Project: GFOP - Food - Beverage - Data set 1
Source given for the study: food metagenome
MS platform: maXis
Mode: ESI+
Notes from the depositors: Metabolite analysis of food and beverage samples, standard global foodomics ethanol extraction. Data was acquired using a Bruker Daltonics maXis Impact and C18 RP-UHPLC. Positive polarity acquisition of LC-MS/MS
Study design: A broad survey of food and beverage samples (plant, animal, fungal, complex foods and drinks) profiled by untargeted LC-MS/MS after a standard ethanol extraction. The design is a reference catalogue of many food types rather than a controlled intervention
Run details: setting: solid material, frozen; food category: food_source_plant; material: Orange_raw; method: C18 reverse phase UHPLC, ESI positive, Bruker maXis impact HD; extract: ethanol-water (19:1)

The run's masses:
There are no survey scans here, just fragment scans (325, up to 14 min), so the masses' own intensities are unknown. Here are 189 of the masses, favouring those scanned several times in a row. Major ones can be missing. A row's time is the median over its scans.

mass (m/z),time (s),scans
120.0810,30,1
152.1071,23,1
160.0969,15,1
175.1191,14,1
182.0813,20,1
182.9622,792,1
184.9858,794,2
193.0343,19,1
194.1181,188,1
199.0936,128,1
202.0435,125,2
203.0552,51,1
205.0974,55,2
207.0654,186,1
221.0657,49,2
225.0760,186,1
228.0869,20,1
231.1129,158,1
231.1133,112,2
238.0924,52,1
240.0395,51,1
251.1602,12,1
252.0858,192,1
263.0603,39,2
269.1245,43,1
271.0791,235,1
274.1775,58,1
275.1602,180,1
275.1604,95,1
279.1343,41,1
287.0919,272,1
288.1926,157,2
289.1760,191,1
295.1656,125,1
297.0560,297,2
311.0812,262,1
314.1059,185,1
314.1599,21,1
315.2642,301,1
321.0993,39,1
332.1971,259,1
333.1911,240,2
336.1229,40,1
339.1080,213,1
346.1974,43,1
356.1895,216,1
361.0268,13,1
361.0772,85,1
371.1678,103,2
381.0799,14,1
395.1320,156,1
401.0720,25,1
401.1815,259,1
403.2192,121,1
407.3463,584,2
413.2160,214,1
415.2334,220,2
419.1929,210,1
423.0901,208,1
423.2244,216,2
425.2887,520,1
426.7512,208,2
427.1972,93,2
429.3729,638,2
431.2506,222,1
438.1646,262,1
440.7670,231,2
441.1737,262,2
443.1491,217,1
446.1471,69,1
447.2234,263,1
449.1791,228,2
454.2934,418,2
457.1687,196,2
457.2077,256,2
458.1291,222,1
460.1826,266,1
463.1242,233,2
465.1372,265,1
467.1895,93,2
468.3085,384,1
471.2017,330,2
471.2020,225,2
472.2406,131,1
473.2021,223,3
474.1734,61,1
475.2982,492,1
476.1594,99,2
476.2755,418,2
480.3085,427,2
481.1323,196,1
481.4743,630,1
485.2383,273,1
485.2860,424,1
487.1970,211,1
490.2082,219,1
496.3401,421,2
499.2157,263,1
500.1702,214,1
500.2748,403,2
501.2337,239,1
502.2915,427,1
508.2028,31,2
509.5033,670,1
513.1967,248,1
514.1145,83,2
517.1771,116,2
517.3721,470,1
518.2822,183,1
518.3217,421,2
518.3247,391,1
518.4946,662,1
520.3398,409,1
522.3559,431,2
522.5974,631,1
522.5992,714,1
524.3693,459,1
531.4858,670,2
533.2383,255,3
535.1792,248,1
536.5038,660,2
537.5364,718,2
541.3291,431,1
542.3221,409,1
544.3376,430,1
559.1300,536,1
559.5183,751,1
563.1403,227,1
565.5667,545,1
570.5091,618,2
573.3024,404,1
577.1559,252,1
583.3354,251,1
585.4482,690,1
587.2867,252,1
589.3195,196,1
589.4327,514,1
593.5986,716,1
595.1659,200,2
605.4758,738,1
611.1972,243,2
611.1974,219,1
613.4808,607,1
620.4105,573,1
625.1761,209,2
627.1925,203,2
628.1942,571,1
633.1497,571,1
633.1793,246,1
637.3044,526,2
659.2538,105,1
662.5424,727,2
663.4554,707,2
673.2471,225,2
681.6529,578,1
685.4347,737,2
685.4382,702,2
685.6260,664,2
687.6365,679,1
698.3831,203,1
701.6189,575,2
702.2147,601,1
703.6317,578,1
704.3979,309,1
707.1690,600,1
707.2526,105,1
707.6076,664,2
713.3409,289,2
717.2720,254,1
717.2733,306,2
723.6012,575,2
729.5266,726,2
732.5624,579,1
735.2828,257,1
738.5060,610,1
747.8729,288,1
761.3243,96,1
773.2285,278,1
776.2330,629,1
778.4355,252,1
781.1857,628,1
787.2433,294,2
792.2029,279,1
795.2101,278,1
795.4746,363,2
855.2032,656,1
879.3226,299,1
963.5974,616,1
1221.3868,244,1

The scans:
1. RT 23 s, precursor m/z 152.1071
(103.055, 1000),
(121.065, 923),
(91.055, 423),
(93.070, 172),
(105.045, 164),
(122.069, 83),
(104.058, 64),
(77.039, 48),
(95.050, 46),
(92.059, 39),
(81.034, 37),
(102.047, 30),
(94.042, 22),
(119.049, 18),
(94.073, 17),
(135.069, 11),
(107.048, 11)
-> Neutral formula C9H13NO ([M+H]+); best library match N-Methyltyramine, SMILES CNCCc1ccc(O)cc1. Belongs to Benzenoids / Benzene and substituted derivatives.
Fragment ions: 77.039 C6H5+ phenyl; 91.055 C7H7+ benzyl/tropylium; 93.070 C7H9+ (loss of C2H5NO); 95.050 C6H7O+ from *c1ccc(O)cc1; 103.055 C8H7+; 121.065 C8H9O+ (loss of CH5N)

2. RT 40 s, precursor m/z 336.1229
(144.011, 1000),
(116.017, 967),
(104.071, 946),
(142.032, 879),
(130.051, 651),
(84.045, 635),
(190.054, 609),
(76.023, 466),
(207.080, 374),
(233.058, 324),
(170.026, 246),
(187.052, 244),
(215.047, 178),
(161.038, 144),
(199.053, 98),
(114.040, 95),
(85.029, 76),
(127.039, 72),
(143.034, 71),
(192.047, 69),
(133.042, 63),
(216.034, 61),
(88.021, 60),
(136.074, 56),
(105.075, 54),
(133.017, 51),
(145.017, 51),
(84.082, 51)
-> Likely Glutathione ethyl ester, CCOC(=O)CNC(=O)C(CS)NC(=O)CCC(N)C(=O)O or a close isomer (C12H21N3O6S, [M+H]+). (p = 0.78). Likely class: Carboxylic acids and derivatives.
Fragment ions: 84.045 C4H6NO+; 84.082 C5H10N+; 85.029 C4H5O2+; 88.021 C3H6NS+; 104.071 C4H10NO2+; 116.017 C4H6NOS+; 127.039 C6H7O3+; 130.051 C5H8NO3+; 133.042 C4H9N2OS+; 142.032 C6H8NOS+; 144.011 C5H6NO2S+; 161.038 C5H9N2O2S+; 190.054 C7H12NO3S+; 199.053 C8H11N2O2S+; 207.080 C7H15N2O3S+; 216.034 C8H10NO4S+

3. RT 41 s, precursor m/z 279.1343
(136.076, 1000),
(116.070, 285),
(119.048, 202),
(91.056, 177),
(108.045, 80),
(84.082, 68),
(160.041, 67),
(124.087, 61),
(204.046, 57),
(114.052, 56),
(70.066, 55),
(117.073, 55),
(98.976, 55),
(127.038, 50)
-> [M+H]+ of C14H18N2O4; a weak lead is tyrosyl-proline, NC(Cc1ccc(O)cc1)C(=O)N1CCCC1C(=O)O or something close to it. (p = 0.67). Likely class: Carboxylic acids and derivatives. This scan alone may not settle the call.
Possible structures for C14H18N2O4 [M+H]+ (probability): tyrosyl-proline, NC(Cc1ccc(O)cc1)C(=O)N1CCCC1C(=O)O: 0.48; other: 0.52
Fragment ions: 108.045 C6H6NO+; 116.070 C5H10NO2+; 136.076 C8H10NO+

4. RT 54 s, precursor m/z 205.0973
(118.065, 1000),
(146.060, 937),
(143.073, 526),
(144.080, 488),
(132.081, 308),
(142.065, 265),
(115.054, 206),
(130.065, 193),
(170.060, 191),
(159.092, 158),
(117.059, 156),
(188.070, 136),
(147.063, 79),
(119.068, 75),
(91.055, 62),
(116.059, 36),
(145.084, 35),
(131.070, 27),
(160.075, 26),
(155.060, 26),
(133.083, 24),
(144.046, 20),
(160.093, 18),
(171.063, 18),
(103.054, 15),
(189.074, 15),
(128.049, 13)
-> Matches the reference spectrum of Tryptophan. Formula C11H12N2O2, ion [M+H]+, structure NC(Cc1c[nH]c2ccccc12)C(=O)O. Belongs to Organoheterocyclic compounds / Indoles and derivatives.
Fragment ions: 91.055 C7H7+; 115.054 C9H7+ (loss of C2H6N2O2); 118.065 C8H8N+ from *c1c[nH]c2ccccc12; 130.065 C9H8N+ indolylmethyl (quinolinium); 132.081 C9H10N+ from *Cc1c[nH]c2ccccc12; 142.065 C10H8N+ (loss of CH5NO2); 143.073 C10H9N+•; 144.080 C10H10N+ (loss of CH3NO2); 146.060 C9H8NO+ (loss of C2H5NO); 159.092 C10H11N2+ tryptophan immonium; 170.060 C11H8NO+ (loss of H2O + NH3); 188.070 C11H10NO2+ (loss of NH3)

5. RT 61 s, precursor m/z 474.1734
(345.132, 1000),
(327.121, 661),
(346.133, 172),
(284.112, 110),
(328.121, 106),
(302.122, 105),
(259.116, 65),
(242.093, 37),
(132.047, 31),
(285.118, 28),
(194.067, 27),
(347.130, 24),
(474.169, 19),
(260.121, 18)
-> Likely Folinic acid, Nc1nc(=O)c2c([nH]1)NCC(CNc1ccc(C(=O)NC(CCC(=O)O)C(=O)O)cc1)N2C=O (C20H23N7O7, [M+H]+). (p = 0.75). Likely class: Carboxylic acids and derivatives.
Possible structures for C20H23N7O7 [M+H]+ (probability): Folinic acid, Nc1nc(=O)c2c([nH]1)NCC(CNc1ccc(C(=O)NC(CCC(=O)O)C(=O)O)cc1)N2C=O: 0.75; CN1C(=O)c2nc(N)nc(=O)n2CC1CNc1ccc(C(=O)NC(CCC(=O)O)C(=O)O)cc1: 0.05; 10-Formyltetrahydrofolate, Nc1nc2c(c(=O)[nH]1)NC(CN(C=O)c1ccc(C(=O)NC(CCC(=O)O)C(=O)O)cc1)CN2: 0.03; other: 0.17
Fragment ions: 259.116 C8H15N6O4+; 284.112 C11H16N4O5+•; 302.122 C9H16N7O5+; 327.121 C15H15N6O3+ from *C(=O)c1ccc(NCC2CNc3[nH]c(N)nc(=O)c3N2C=O)cc1; 328.121 C19H14N5O+; 345.132 C15H17N6O4+; 474.169 C20H24N7O7+ precursor

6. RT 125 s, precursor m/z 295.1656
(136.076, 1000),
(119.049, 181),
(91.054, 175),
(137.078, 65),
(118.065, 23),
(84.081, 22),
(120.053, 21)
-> [M+H]+ of C15H22N2O4: H-Tyr-Leu-OH, CC(C)CC(NC(=O)C(N)Cc1ccc(O)cc1)C(=O)O, or an isomer much like it. (p = 0.95). Likely class: Carboxylic acids and derivatives.
Possible structures for C15H22N2O4 [M+H]+ (probability): H-Tyr-Leu-OH, CC(C)CC(NC(=O)C(N)Cc1ccc(O)cc1)C(=O)O: 0.41; H-Tyr-Ile-OH, CCC(C)C(NC(=O)C(N)Cc1ccc(O)cc1)C(=O)O: 0.09; other: 0.50
Fragment ions: 91.054 C7H7+; 119.049 C8H7O+; 136.076 C8H10NO+

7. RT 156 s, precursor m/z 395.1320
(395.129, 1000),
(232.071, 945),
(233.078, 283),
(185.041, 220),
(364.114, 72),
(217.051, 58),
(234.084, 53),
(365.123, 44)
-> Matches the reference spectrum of Syringin. Formula C17H24O9, ion [M+Na]+, structure COc1cc(C=CCO)cc(OC)c1OC1OC(CO)C(O)C(O)C1O. Stereochemistry is not determined. Belongs to Organic oxygen compounds > Organooxygen compounds.
Fragment ions: 217.051 C12H9O4+; 232.071 C11H13NaO4+•; 395.129 C17H24NaO9+ precursor

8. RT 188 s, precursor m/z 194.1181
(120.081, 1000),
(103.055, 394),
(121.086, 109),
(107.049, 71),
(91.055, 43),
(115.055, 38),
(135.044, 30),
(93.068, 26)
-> Tentatively Ethyl L-phenylalanate, CCOC(=O)C(N)Cc1ccccc1 (C11H15NO2, [M+H]+). (p = 0.63). Likely class: Carboxylic acids and derivatives.
Possible structures for C11H15NO2 [M+H]+ (probability): Ethyl L-phenylalanate, CCOC(=O)C(N)Cc1ccccc1: 0.63; other: 0.37
Fragment ions: 91.055 C7H7+; 103.055 C8H7+ (loss of C3H9NO2); 107.049 C7H7O+ (loss of C4H9NO); 120.081 C8H10N+ (loss of C3H6O2)

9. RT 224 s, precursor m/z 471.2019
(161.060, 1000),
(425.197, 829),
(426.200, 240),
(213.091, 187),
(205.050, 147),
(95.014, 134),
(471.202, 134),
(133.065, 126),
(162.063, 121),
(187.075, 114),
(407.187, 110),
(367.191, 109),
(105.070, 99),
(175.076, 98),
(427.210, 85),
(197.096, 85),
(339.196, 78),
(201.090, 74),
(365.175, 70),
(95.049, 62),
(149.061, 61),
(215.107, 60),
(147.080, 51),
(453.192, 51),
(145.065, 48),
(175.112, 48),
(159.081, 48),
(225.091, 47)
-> Limonin, C26H30O8, [M+H]+, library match (level 2). SMILES CC1(C)OC2CC(=O)OCC23C1CC(=O)C1(C)C3CCC2(C)C(c3ccoc3)OC(=O)C3OC321. Compound class: Prenol lipids.
Fragment ions: 95.014 C5H3O2+; 95.049 C6H7O+; 105.070 C8H9+; 133.065 C9H9O+; 145.065 C10H9O+; 147.080 C10H11O+; 149.061 C9H9O2+; 159.081 C11H11O+; 161.060 C10H9O2+; 175.076 C11H11O2+; 187.075 C12H11O2+; 197.096 C14H13O+; 201.090 C13H13O2+; 205.050 C11H9O4+; 213.091 C14H13O2+; 215.107 C14H15O2+; 339.196 C22H27O3+; 365.175 C23H25O4+; 367.191 C23H27O4+; 407.187 C25H27O5+ (loss of CH2O2 + H2O); 425.197 C25H29O6+ (loss of CH2O2); 453.192 C26H29O7+ (loss of H2O); 471.202 C26H31O8+ precursor

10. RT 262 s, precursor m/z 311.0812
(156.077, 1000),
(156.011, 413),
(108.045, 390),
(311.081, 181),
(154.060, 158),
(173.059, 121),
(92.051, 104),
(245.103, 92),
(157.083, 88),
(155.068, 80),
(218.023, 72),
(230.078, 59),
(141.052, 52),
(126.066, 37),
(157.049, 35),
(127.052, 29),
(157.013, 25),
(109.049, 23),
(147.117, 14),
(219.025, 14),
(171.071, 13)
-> Likely Sulfadimethoxine, COc1cc(NS(=O)(=O)c2ccc(N)cc2)nc(OC)n1 (C12H14N4O4S, [M+H]+). (p = 0.79). Likely class: Benzene and substituted derivatives.
Possible structures for C12H14N4O4S [M+H]+ (probability): Sulfadimethoxine, COc1cc(NS(=O)(=O)c2ccc(N)cc2)nc(OC)n1: 0.79; sulphamoprine, COc1cc(OC)nc(NS(=O)(=O)c2ccc(N)cc2)n1: 0.09; Sulfadoxine, COc1ncnc(NS(=O)(=O)c2ccc(N)cc2)c1OC: 0.05; other: 0.07
Fragment ions: 92.051 C6H6N+ from *c1ccc(N)cc1; 108.045 C6H6NO+; 156.011 C6H6NO2S+ from *S(=O)(=O)c1ccc(N)cc1; 156.077 C6H10N3O2+ from *Nc1cc(OC)nc(OC)n1; 218.023 C6H8N3O4S+ from *S(=O)(=O)Nc1cc(OC)nc(OC)n1; 245.103 C12H13N4O2+ (loss of H2O2S); 311.081 C12H15N4O4S+ precursor

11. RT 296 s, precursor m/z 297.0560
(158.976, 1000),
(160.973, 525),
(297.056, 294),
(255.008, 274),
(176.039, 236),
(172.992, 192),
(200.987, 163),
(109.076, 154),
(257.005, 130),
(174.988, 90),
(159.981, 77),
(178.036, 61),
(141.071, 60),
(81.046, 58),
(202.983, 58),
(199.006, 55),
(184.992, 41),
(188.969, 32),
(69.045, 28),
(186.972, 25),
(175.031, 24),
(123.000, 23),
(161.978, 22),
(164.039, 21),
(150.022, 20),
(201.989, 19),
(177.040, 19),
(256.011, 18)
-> Level 2: imazalil | C14H14Cl2N2O | [M+H]+ | c1(Cl)cc(Cl)ccc1C(Cn1ccnc1)OCC=C. Class: Benzenoids / Benzene and substituted derivatives.
Fragment ions: 81.046 C4H5N2+ from *Cn1ccnc1; 109.076 C6H9N2+; 123.000 C7H4Cl+; 158.976 C7H5Cl2+; 172.992 C8H7Cl2+; 175.031 C11H8Cl+; 176.039 C11H9Cl+•; 184.992 C9H7Cl2+; 186.972 C8H5Cl2O+; 200.987 C9H7Cl2O+ (loss of C5H8N2); 255.008 C11H9Cl2N2O+ (loss of C3H6); 297.056 C14H15Cl2N2O+ precursor

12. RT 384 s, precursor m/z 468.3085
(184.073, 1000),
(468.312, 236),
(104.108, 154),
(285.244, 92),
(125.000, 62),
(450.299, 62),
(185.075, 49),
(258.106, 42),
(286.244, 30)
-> Level 3: LPC 14:0 | C22H46NO7P | [M+H]+.
Fragment ions: 104.108 C5H14NO+; 125.000 C2H6O4P+; 184.073 C5H15NO4P+; 450.299 C22H45NO6P+ (loss of H2O); 468.312 C22H47NO7P+ precursor

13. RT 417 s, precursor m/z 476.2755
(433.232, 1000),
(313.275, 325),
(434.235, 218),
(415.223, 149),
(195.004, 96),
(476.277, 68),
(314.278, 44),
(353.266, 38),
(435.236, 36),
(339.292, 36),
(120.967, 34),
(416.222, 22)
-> Lipid LPE 16:0 (C21H44NO7P, [M+Na]+), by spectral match. Belongs to lysophosphatidylethanolamine.
Fragment ions: 195.004 C3H9NaO6P+; 313.275 C19H37O3+; 353.266 C19H38NaO4+; 415.223 C19H37NaO6P+ (loss of C2H7NO); 433.232 C19H39NaO7P+ (loss of C2H5N); 476.277 C21H44NNaO7P+ precursor

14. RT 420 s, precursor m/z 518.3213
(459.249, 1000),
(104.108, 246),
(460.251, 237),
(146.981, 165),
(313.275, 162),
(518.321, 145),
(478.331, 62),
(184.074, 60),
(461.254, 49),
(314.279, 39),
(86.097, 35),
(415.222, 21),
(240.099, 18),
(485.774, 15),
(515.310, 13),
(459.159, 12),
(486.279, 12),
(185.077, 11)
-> C24H50NO7P, [M+Na]+: LPC 16:0 or an isomer (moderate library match). Compound class: lysophosphatidylcholine.
Fragment ions: 86.097 C5H12N+; 104.108 C5H14NO+; 313.275 C19H37O3+; 415.222 C19H37NaO6P+; 459.249 C21H41NaO7P+ (loss of C3H9N); 518.321 C24H50NNaO7P+ precursor

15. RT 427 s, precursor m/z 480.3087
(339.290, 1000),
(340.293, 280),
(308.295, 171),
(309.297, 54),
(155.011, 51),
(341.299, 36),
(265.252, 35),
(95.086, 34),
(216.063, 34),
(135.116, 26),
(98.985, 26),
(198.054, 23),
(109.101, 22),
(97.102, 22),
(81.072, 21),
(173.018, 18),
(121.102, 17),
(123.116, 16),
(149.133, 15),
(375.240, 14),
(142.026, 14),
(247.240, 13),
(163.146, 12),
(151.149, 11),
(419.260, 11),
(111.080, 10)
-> [M+H]+ of LPE 18:1, C23H46NO7P (rule-based lipid annotation). The chain is known only by its carbons and double bonds.
Fragment ions: 155.011 C3H8O5P+; 308.295 C20H38NO+; 339.290 C21H39O3+

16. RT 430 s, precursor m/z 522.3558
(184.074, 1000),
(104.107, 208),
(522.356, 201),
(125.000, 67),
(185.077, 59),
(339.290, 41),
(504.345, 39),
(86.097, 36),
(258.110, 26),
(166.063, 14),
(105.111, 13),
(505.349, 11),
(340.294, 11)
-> Level 3: LPC 18:1 | C26H52NO7P | [M+H]+.
Fragment ions: 104.107 C5H14NO+; 125.000 C2H6O4P+; 184.074 C5H15NO4P+; 339.290 C21H39O3+; 522.356 C26H53NO7P+ precursor

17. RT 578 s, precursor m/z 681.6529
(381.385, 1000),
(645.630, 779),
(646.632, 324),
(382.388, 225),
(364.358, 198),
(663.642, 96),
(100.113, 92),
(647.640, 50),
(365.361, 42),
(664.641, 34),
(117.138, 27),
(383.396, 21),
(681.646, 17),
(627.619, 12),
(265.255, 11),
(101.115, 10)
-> [M+H]+ of C42H84N2O4; a weak lead is CCCCCCC(O)CCCCCCCCCCC(=O)NCCCCCCNC(=O)CCCCCCCCCCC(O)CCCCCC or something close to it. (p = 0.51). Likely class: Fatty Acyls.
Fragment ions: 100.113 C6H14N+; 364.358 C24H46NO+; 381.385 C24H49N2O+; 645.630 C42H81N2O2+ (loss of 2 H2O); 663.642 C42H83N2O3+ (loss of H2O); 681.646 C42H85N2O4+ precursor

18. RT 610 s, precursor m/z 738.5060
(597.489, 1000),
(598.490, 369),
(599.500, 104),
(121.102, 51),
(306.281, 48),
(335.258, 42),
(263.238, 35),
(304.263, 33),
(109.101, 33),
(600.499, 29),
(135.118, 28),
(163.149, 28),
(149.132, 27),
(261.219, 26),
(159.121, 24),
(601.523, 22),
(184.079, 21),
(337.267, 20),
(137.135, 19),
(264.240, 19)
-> Lipid: PE 36:5 (C41H72NO8P, [M+H]+). Only the total of carbons and double bonds is known.
Fragment ions: 121.102 C9H13+; 335.258 C21H35O3+; 597.489 C39H65O4+

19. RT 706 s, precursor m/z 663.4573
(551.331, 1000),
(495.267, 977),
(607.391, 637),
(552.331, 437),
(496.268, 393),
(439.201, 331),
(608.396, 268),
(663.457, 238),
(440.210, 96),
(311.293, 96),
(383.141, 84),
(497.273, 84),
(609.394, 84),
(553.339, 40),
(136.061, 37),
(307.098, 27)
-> Neutral formula C42H63O4P ([M+H]+); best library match Tris(2,4-di-tert-butylphenyl)phosphate, SMILES CC(C)(C)c1ccc(OP(=O)(Oc2ccc(C(C)(C)C)cc2C(C)(C)C)Oc2ccc(C(C)(C)C)cc2C(C)(C)C)c(C(C)(C)C)c1. Compound class: Organic acids and derivatives > Organic phosphoric acids and derivatives.
Fragment ions: 383.141 C22H24O4P+; 495.267 C30H40O4P+; 551.331 C34H48O4P+; 607.391 C38H56O4P+ (loss of C4H8); 663.457 C42H64O4P+ precursor

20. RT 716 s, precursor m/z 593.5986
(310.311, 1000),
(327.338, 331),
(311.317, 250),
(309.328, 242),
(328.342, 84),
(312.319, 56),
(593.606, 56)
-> Likely CCCCCCCCCCCCCCCCCC(=O)NCCNC(=O)CCCCCCCCCCCCCCCCC or a close isomer (C38H76N2O2, [M+H]+). (p = 0.75). Likely class: Fatty Acyls.
Fragment ions: 309.328 C20H41N2+; 310.311 C20H40NO+; 327.338 C20H43N2O+

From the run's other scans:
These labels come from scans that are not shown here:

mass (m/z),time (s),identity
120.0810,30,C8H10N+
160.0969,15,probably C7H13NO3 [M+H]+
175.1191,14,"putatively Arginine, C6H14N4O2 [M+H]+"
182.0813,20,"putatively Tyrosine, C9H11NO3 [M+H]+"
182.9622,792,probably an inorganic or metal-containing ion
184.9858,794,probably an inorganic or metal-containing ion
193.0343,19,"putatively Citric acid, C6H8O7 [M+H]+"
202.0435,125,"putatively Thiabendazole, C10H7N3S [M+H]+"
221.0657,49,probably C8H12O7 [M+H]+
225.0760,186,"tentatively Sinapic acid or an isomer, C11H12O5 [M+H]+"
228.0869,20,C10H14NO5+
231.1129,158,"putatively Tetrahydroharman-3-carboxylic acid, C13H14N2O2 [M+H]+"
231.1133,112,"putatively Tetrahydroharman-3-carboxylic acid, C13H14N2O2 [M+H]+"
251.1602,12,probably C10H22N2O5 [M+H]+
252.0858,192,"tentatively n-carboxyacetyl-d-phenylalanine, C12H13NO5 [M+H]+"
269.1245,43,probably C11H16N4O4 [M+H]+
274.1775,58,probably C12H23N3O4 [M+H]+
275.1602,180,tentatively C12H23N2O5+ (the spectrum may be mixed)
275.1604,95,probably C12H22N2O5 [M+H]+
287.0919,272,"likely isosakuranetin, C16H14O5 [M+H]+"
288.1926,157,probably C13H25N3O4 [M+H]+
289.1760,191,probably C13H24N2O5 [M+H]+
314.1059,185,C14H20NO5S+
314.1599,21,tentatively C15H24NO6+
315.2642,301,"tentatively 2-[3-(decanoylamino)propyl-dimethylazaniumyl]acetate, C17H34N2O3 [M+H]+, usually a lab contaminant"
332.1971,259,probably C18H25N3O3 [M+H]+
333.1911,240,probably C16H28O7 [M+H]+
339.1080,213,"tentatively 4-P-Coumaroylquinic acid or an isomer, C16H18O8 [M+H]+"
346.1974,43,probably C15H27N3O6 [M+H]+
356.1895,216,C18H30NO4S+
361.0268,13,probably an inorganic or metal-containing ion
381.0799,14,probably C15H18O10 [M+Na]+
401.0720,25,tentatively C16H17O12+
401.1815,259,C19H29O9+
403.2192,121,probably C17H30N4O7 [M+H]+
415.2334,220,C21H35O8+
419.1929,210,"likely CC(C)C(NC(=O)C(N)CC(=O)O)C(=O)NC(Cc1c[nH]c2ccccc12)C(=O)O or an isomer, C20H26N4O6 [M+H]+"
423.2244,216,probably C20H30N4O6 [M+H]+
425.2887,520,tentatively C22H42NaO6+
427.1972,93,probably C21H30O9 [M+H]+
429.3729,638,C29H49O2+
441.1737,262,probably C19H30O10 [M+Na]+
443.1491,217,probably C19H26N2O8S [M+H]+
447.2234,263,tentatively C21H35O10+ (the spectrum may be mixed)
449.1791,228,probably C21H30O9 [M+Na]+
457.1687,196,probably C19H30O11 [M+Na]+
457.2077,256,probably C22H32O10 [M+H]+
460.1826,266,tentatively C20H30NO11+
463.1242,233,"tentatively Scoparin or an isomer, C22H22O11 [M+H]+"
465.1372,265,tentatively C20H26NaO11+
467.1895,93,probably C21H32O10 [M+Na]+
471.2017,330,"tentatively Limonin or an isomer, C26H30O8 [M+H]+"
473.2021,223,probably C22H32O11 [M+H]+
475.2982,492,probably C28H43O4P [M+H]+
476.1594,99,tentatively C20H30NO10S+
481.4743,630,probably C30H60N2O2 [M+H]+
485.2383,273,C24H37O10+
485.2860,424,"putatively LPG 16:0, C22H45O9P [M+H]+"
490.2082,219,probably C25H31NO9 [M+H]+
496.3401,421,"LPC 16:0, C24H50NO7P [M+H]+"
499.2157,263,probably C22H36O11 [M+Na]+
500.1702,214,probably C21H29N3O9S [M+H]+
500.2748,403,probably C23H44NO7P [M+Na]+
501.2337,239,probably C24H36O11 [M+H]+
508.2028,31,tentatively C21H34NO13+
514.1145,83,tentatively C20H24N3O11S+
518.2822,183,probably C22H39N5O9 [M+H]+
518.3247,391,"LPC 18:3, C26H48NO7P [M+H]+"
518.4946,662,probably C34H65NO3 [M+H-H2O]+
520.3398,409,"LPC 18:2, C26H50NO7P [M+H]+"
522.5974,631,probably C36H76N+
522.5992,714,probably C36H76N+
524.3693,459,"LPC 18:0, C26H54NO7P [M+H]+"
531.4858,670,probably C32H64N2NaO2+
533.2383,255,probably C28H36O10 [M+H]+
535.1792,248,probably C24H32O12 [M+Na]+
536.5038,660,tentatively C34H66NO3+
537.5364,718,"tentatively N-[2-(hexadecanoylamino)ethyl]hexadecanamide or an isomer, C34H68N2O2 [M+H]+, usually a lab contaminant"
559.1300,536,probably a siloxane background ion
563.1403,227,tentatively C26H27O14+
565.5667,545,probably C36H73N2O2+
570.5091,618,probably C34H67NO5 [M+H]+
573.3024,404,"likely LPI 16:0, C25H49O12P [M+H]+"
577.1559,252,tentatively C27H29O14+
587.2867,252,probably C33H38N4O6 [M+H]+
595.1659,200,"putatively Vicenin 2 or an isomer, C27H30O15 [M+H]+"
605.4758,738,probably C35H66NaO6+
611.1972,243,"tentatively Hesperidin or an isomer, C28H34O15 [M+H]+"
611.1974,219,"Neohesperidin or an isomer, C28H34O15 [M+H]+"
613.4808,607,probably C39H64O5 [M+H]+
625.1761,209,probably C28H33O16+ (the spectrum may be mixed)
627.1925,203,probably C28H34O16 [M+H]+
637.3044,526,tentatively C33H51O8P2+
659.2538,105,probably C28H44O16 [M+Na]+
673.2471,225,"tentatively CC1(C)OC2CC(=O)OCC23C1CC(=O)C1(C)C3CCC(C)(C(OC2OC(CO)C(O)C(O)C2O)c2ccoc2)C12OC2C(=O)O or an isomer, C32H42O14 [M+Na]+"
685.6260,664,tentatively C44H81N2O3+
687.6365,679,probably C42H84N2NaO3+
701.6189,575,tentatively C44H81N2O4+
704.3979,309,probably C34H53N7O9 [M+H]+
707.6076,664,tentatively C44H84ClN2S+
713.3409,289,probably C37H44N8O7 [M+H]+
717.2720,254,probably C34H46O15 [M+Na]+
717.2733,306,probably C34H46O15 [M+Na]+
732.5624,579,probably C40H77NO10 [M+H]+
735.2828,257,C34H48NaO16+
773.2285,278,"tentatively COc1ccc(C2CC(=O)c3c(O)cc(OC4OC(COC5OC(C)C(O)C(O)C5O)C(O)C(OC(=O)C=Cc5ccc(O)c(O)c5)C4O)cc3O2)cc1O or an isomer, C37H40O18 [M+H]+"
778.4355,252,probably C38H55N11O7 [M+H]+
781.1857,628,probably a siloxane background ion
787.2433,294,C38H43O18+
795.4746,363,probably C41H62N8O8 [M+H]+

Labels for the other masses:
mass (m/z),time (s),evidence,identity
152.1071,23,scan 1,"putatively N-Methyltyramine, C9H13NO [M+H]+"
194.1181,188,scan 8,"tentatively Ethyl L-phenylalanate, C11H15NO2 [M+H]+"
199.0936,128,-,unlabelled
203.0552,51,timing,probably [M+H-H2O]+ of the molecule that gives 221.0657 (C8H12O7)
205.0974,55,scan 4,"putatively Tryptophan, C11H12N2O2 [M+H]+"
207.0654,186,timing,probably [M+H-H2O]+ of the molecule that gives 225.0760 (tentatively Sinapic acid or an isomer)
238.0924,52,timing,probably [M+NH4]+ of the molecule that gives 221.0657 (C8H12O7)
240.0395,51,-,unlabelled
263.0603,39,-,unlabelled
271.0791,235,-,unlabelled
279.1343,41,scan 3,"tentatively tyrosyl-proline or an isomer, C14H18N2O4 [M+H]+"
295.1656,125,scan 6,"H-Tyr-Leu-OH or an isomer, C15H22N2O4 [M+H]+"
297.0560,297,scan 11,"putatively imazalil, C14H14Cl2N2O [M+H]+"
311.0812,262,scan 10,"likely Sulfadimethoxine, C12H14N4O4S [M+H]+, often an added standard"
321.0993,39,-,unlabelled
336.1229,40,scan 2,"likely Glutathione ethyl ester or an isomer, C12H21N3O6S [M+H]+"
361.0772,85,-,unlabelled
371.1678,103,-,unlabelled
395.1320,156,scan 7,"putatively Syringin or an isomer, C17H24O9 [M+Na]+"
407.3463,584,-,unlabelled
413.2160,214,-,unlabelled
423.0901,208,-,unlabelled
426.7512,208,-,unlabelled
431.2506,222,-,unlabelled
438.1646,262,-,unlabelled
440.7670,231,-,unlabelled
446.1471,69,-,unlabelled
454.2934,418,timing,probably [M+H]+ of the molecule that gives 476.2755 (putatively LPE 16:0)
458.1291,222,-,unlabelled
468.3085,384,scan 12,"LPC 14:0, C22H46NO7P [M+H]+"
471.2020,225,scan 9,"putatively Limonin, C26H30O8 [M+H]+"
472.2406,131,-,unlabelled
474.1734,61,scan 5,"likely Folinic acid, C20H23N7O7 [M+H]+"
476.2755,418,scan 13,"putatively LPE 16:0, C21H44NO7P [M+Na]+"
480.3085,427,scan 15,"LPE 18:1, C23H46NO7P [M+H]+"
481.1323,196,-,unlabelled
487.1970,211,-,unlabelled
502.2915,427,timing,probably [M+Na]+ of the molecule that gives 480.3085 (LPE 18:1)
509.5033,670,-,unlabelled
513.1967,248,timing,probably [M+H]+ of the molecule that gives 535.1792 (C24H32O12)
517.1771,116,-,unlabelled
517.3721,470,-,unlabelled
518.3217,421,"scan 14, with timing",probably [M+Na]+ of the molecule that gives 496.3401 (LPC 16:0)
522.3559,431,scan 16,"LPC 18:1, C26H52NO7P [M+H]+"
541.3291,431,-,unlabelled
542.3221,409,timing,probably [M+Na]+ of the molecule that gives 520.3398 (LPC 18:2)
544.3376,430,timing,probably [M+Na]+ of the molecule that gives 522.3559 (LPC 18:1)
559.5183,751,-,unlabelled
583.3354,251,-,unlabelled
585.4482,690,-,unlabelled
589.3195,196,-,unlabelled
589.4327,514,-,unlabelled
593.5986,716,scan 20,"likely CCCCCCCCCCCCCCCCCC(=O)NCCNC(=O)CCCCCCCCCCCCCCCCC or an isomer, C38H76N2O2 [M+H]+, usually a lab contaminant"
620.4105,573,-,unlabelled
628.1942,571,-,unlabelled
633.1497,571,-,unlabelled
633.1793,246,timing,probably [M+Na]+ of the molecule that gives 611.1972 (tentatively Hesperidin or an isomer)
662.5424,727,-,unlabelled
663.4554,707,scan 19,"putatively Tris(2,4-di-tert-butylphenyl)phosphate, C42H63O4P [M+H]+, usually a lab contaminant"
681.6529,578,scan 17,"tentatively CCCCCCC(O)CCCCCCCCCCC(=O)NCCCCCCNC(=O)CCCCCCCCCCC(O)CCCCCC or an isomer, C42H84N2O4 [M+H]+, usually a lab contaminant"
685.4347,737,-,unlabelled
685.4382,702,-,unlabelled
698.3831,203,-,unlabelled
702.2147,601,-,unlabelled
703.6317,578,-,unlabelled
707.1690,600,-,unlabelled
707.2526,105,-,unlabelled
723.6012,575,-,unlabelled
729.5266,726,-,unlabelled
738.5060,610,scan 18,"PE 36:5, C41H72NO8P [M+H]+"
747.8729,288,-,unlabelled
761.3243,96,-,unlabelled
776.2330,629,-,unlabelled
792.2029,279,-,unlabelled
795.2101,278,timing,probably [M+Na]+ of the molecule that gives 773.2285 (C37H40O18)
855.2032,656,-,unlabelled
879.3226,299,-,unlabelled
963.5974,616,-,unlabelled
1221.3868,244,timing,probably [2M+H]+ of the molecule that gives 611.1972 (tentatively Hesperidin or an isomer)

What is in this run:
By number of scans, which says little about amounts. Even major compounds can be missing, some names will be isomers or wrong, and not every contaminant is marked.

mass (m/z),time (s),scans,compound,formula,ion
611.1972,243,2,tentatively Hesperidin or an isomer,C28H34O15,[M+H]+
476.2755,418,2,putatively LPE 16:0,C21H44NO7P,[M+Na]+
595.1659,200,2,putatively Vicenin 2 or an isomer,C27H30O15,[M+H]+
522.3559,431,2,LPC 18:1,C26H52NO7P,[M+H]+
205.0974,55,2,putatively Tryptophan,C11H12N2O2,[M+H]+
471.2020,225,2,putatively Limonin,C26H30O8,[M+H]+
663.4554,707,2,"putatively Tris(2,4-di-tert-butylphenyl)phosphate, usually a lab contaminant",C42H63O4P,[M+H]+
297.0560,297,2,putatively imazalil,C14H14Cl2N2O,[M+H]+
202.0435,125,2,putatively Thiabendazole,C10H7N3S,[M+H]+
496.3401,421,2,LPC 16:0,C24H50NO7P,[M+H]+
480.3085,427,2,LPE 18:1,C23H46NO7P,[M+H]+
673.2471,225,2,tentatively CC1(C)OC2CC(=O)OCC23C1CC(=O)C1(C)C3CCC(C)(C(OC2OC(CO)C(O)C(O)C2O)c2ccoc2)C12OC2C(=O)O or an isomer,C32H42O14,[M+Na]+
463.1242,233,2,tentatively Scoparin or an isomer,C22H22O11,[M+H]+
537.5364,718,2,"tentatively N-[2-(hexadecanoylamino)ethyl]hexadecanamide or an isomer, usually a lab contaminant",C34H68N2O2,[M+H]+
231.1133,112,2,putatively Tetrahydroharman-3-carboxylic acid,C13H14N2O2,[M+H]+
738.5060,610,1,PE 36:5,C41H72NO8P,[M+H]+
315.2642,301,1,"tentatively 2-[3-(decanoylamino)propyl-dimethylazaniumyl]acetate, usually a lab contaminant",C17H34N2O3,[M+H]+
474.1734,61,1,likely Folinic acid,C20H23N7O7,[M+H]+
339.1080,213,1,tentatively 4-P-Coumaroylquinic acid or an isomer,C16H18O8,[M+H]+
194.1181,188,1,tentatively Ethyl L-phenylalanate,C11H15NO2,[M+H]+
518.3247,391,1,LPC 18:3,C26H48NO7P,[M+H]+
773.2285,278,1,tentatively COc1ccc(C2CC(=O)c3c(O)cc(OC4OC(COC5OC(C)C(O)C(O)C5O)C(O)C(OC(=O)C=Cc5ccc(O)c(O)c5)C4O)cc3O2)cc1O or an isomer,C37H40O18,[M+H]+
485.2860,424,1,putatively LPG 16:0,C22H45O9P,[M+H]+
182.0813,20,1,putatively Tyrosine,C9H11NO3,[M+H]+
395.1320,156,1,putatively Syringin or an isomer,C17H24O9,[M+Na]+
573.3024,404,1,likely LPI 16:0,C25H49O12P,[M+H]+
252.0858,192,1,tentatively n-carboxyacetyl-d-phenylalanine,C12H13NO5,[M+H]+
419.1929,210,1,likely CC(C)C(NC(=O)C(N)CC(=O)O)C(=O)NC(Cc1c[nH]c2ccccc12)C(=O)O or an isomer,C20H26N4O6,[M+H]+
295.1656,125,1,H-Tyr-Leu-OH or an isomer,C15H22N2O4,[M+H]+
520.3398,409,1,LPC 18:2,C26H50NO7P,[M+H]+
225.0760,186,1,tentatively Sinapic acid or an isomer,C11H12O5,[M+H]+
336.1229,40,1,likely Glutathione ethyl ester or an isomer,C12H21N3O6S,[M+H]+
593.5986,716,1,"likely CCCCCCCCCCCCCCCCCC(=O)NCCNC(=O)CCCCCCCCCCCCCCCCC or an isomer, usually a lab contaminant",C38H76N2O2,[M+H]+
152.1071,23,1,putatively N-Methyltyramine,C9H13NO,[M+H]+
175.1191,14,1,putatively Arginine,C6H14N4O2,[M+H]+
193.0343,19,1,putatively Citric acid,C6H8O7,[M+H]+
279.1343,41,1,tentatively tyrosyl-proline or an isomer,C14H18N2O4,[M+H]+
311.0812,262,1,"likely Sulfadimethoxine, often an added standard",C12H14N4O4S,[M+H]+
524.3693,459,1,LPC 18:0,C26H54NO7P,[M+H]+
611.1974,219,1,Neohesperidin or an isomer,C28H34O15,[M+H]+
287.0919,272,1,likely isosakuranetin,C16H14O5,[M+H]+
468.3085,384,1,LPC 14:0,C22H46NO7P,[M+H]+
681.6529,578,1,"tentatively CCCCCCC(O)CCCCCCCCCCC(=O)NCCCCCCNC(=O)CCCCCCCCCCC(O)CCCCCC or an isomer, usually a lab contaminant",C42H84N2O4,[M+H]+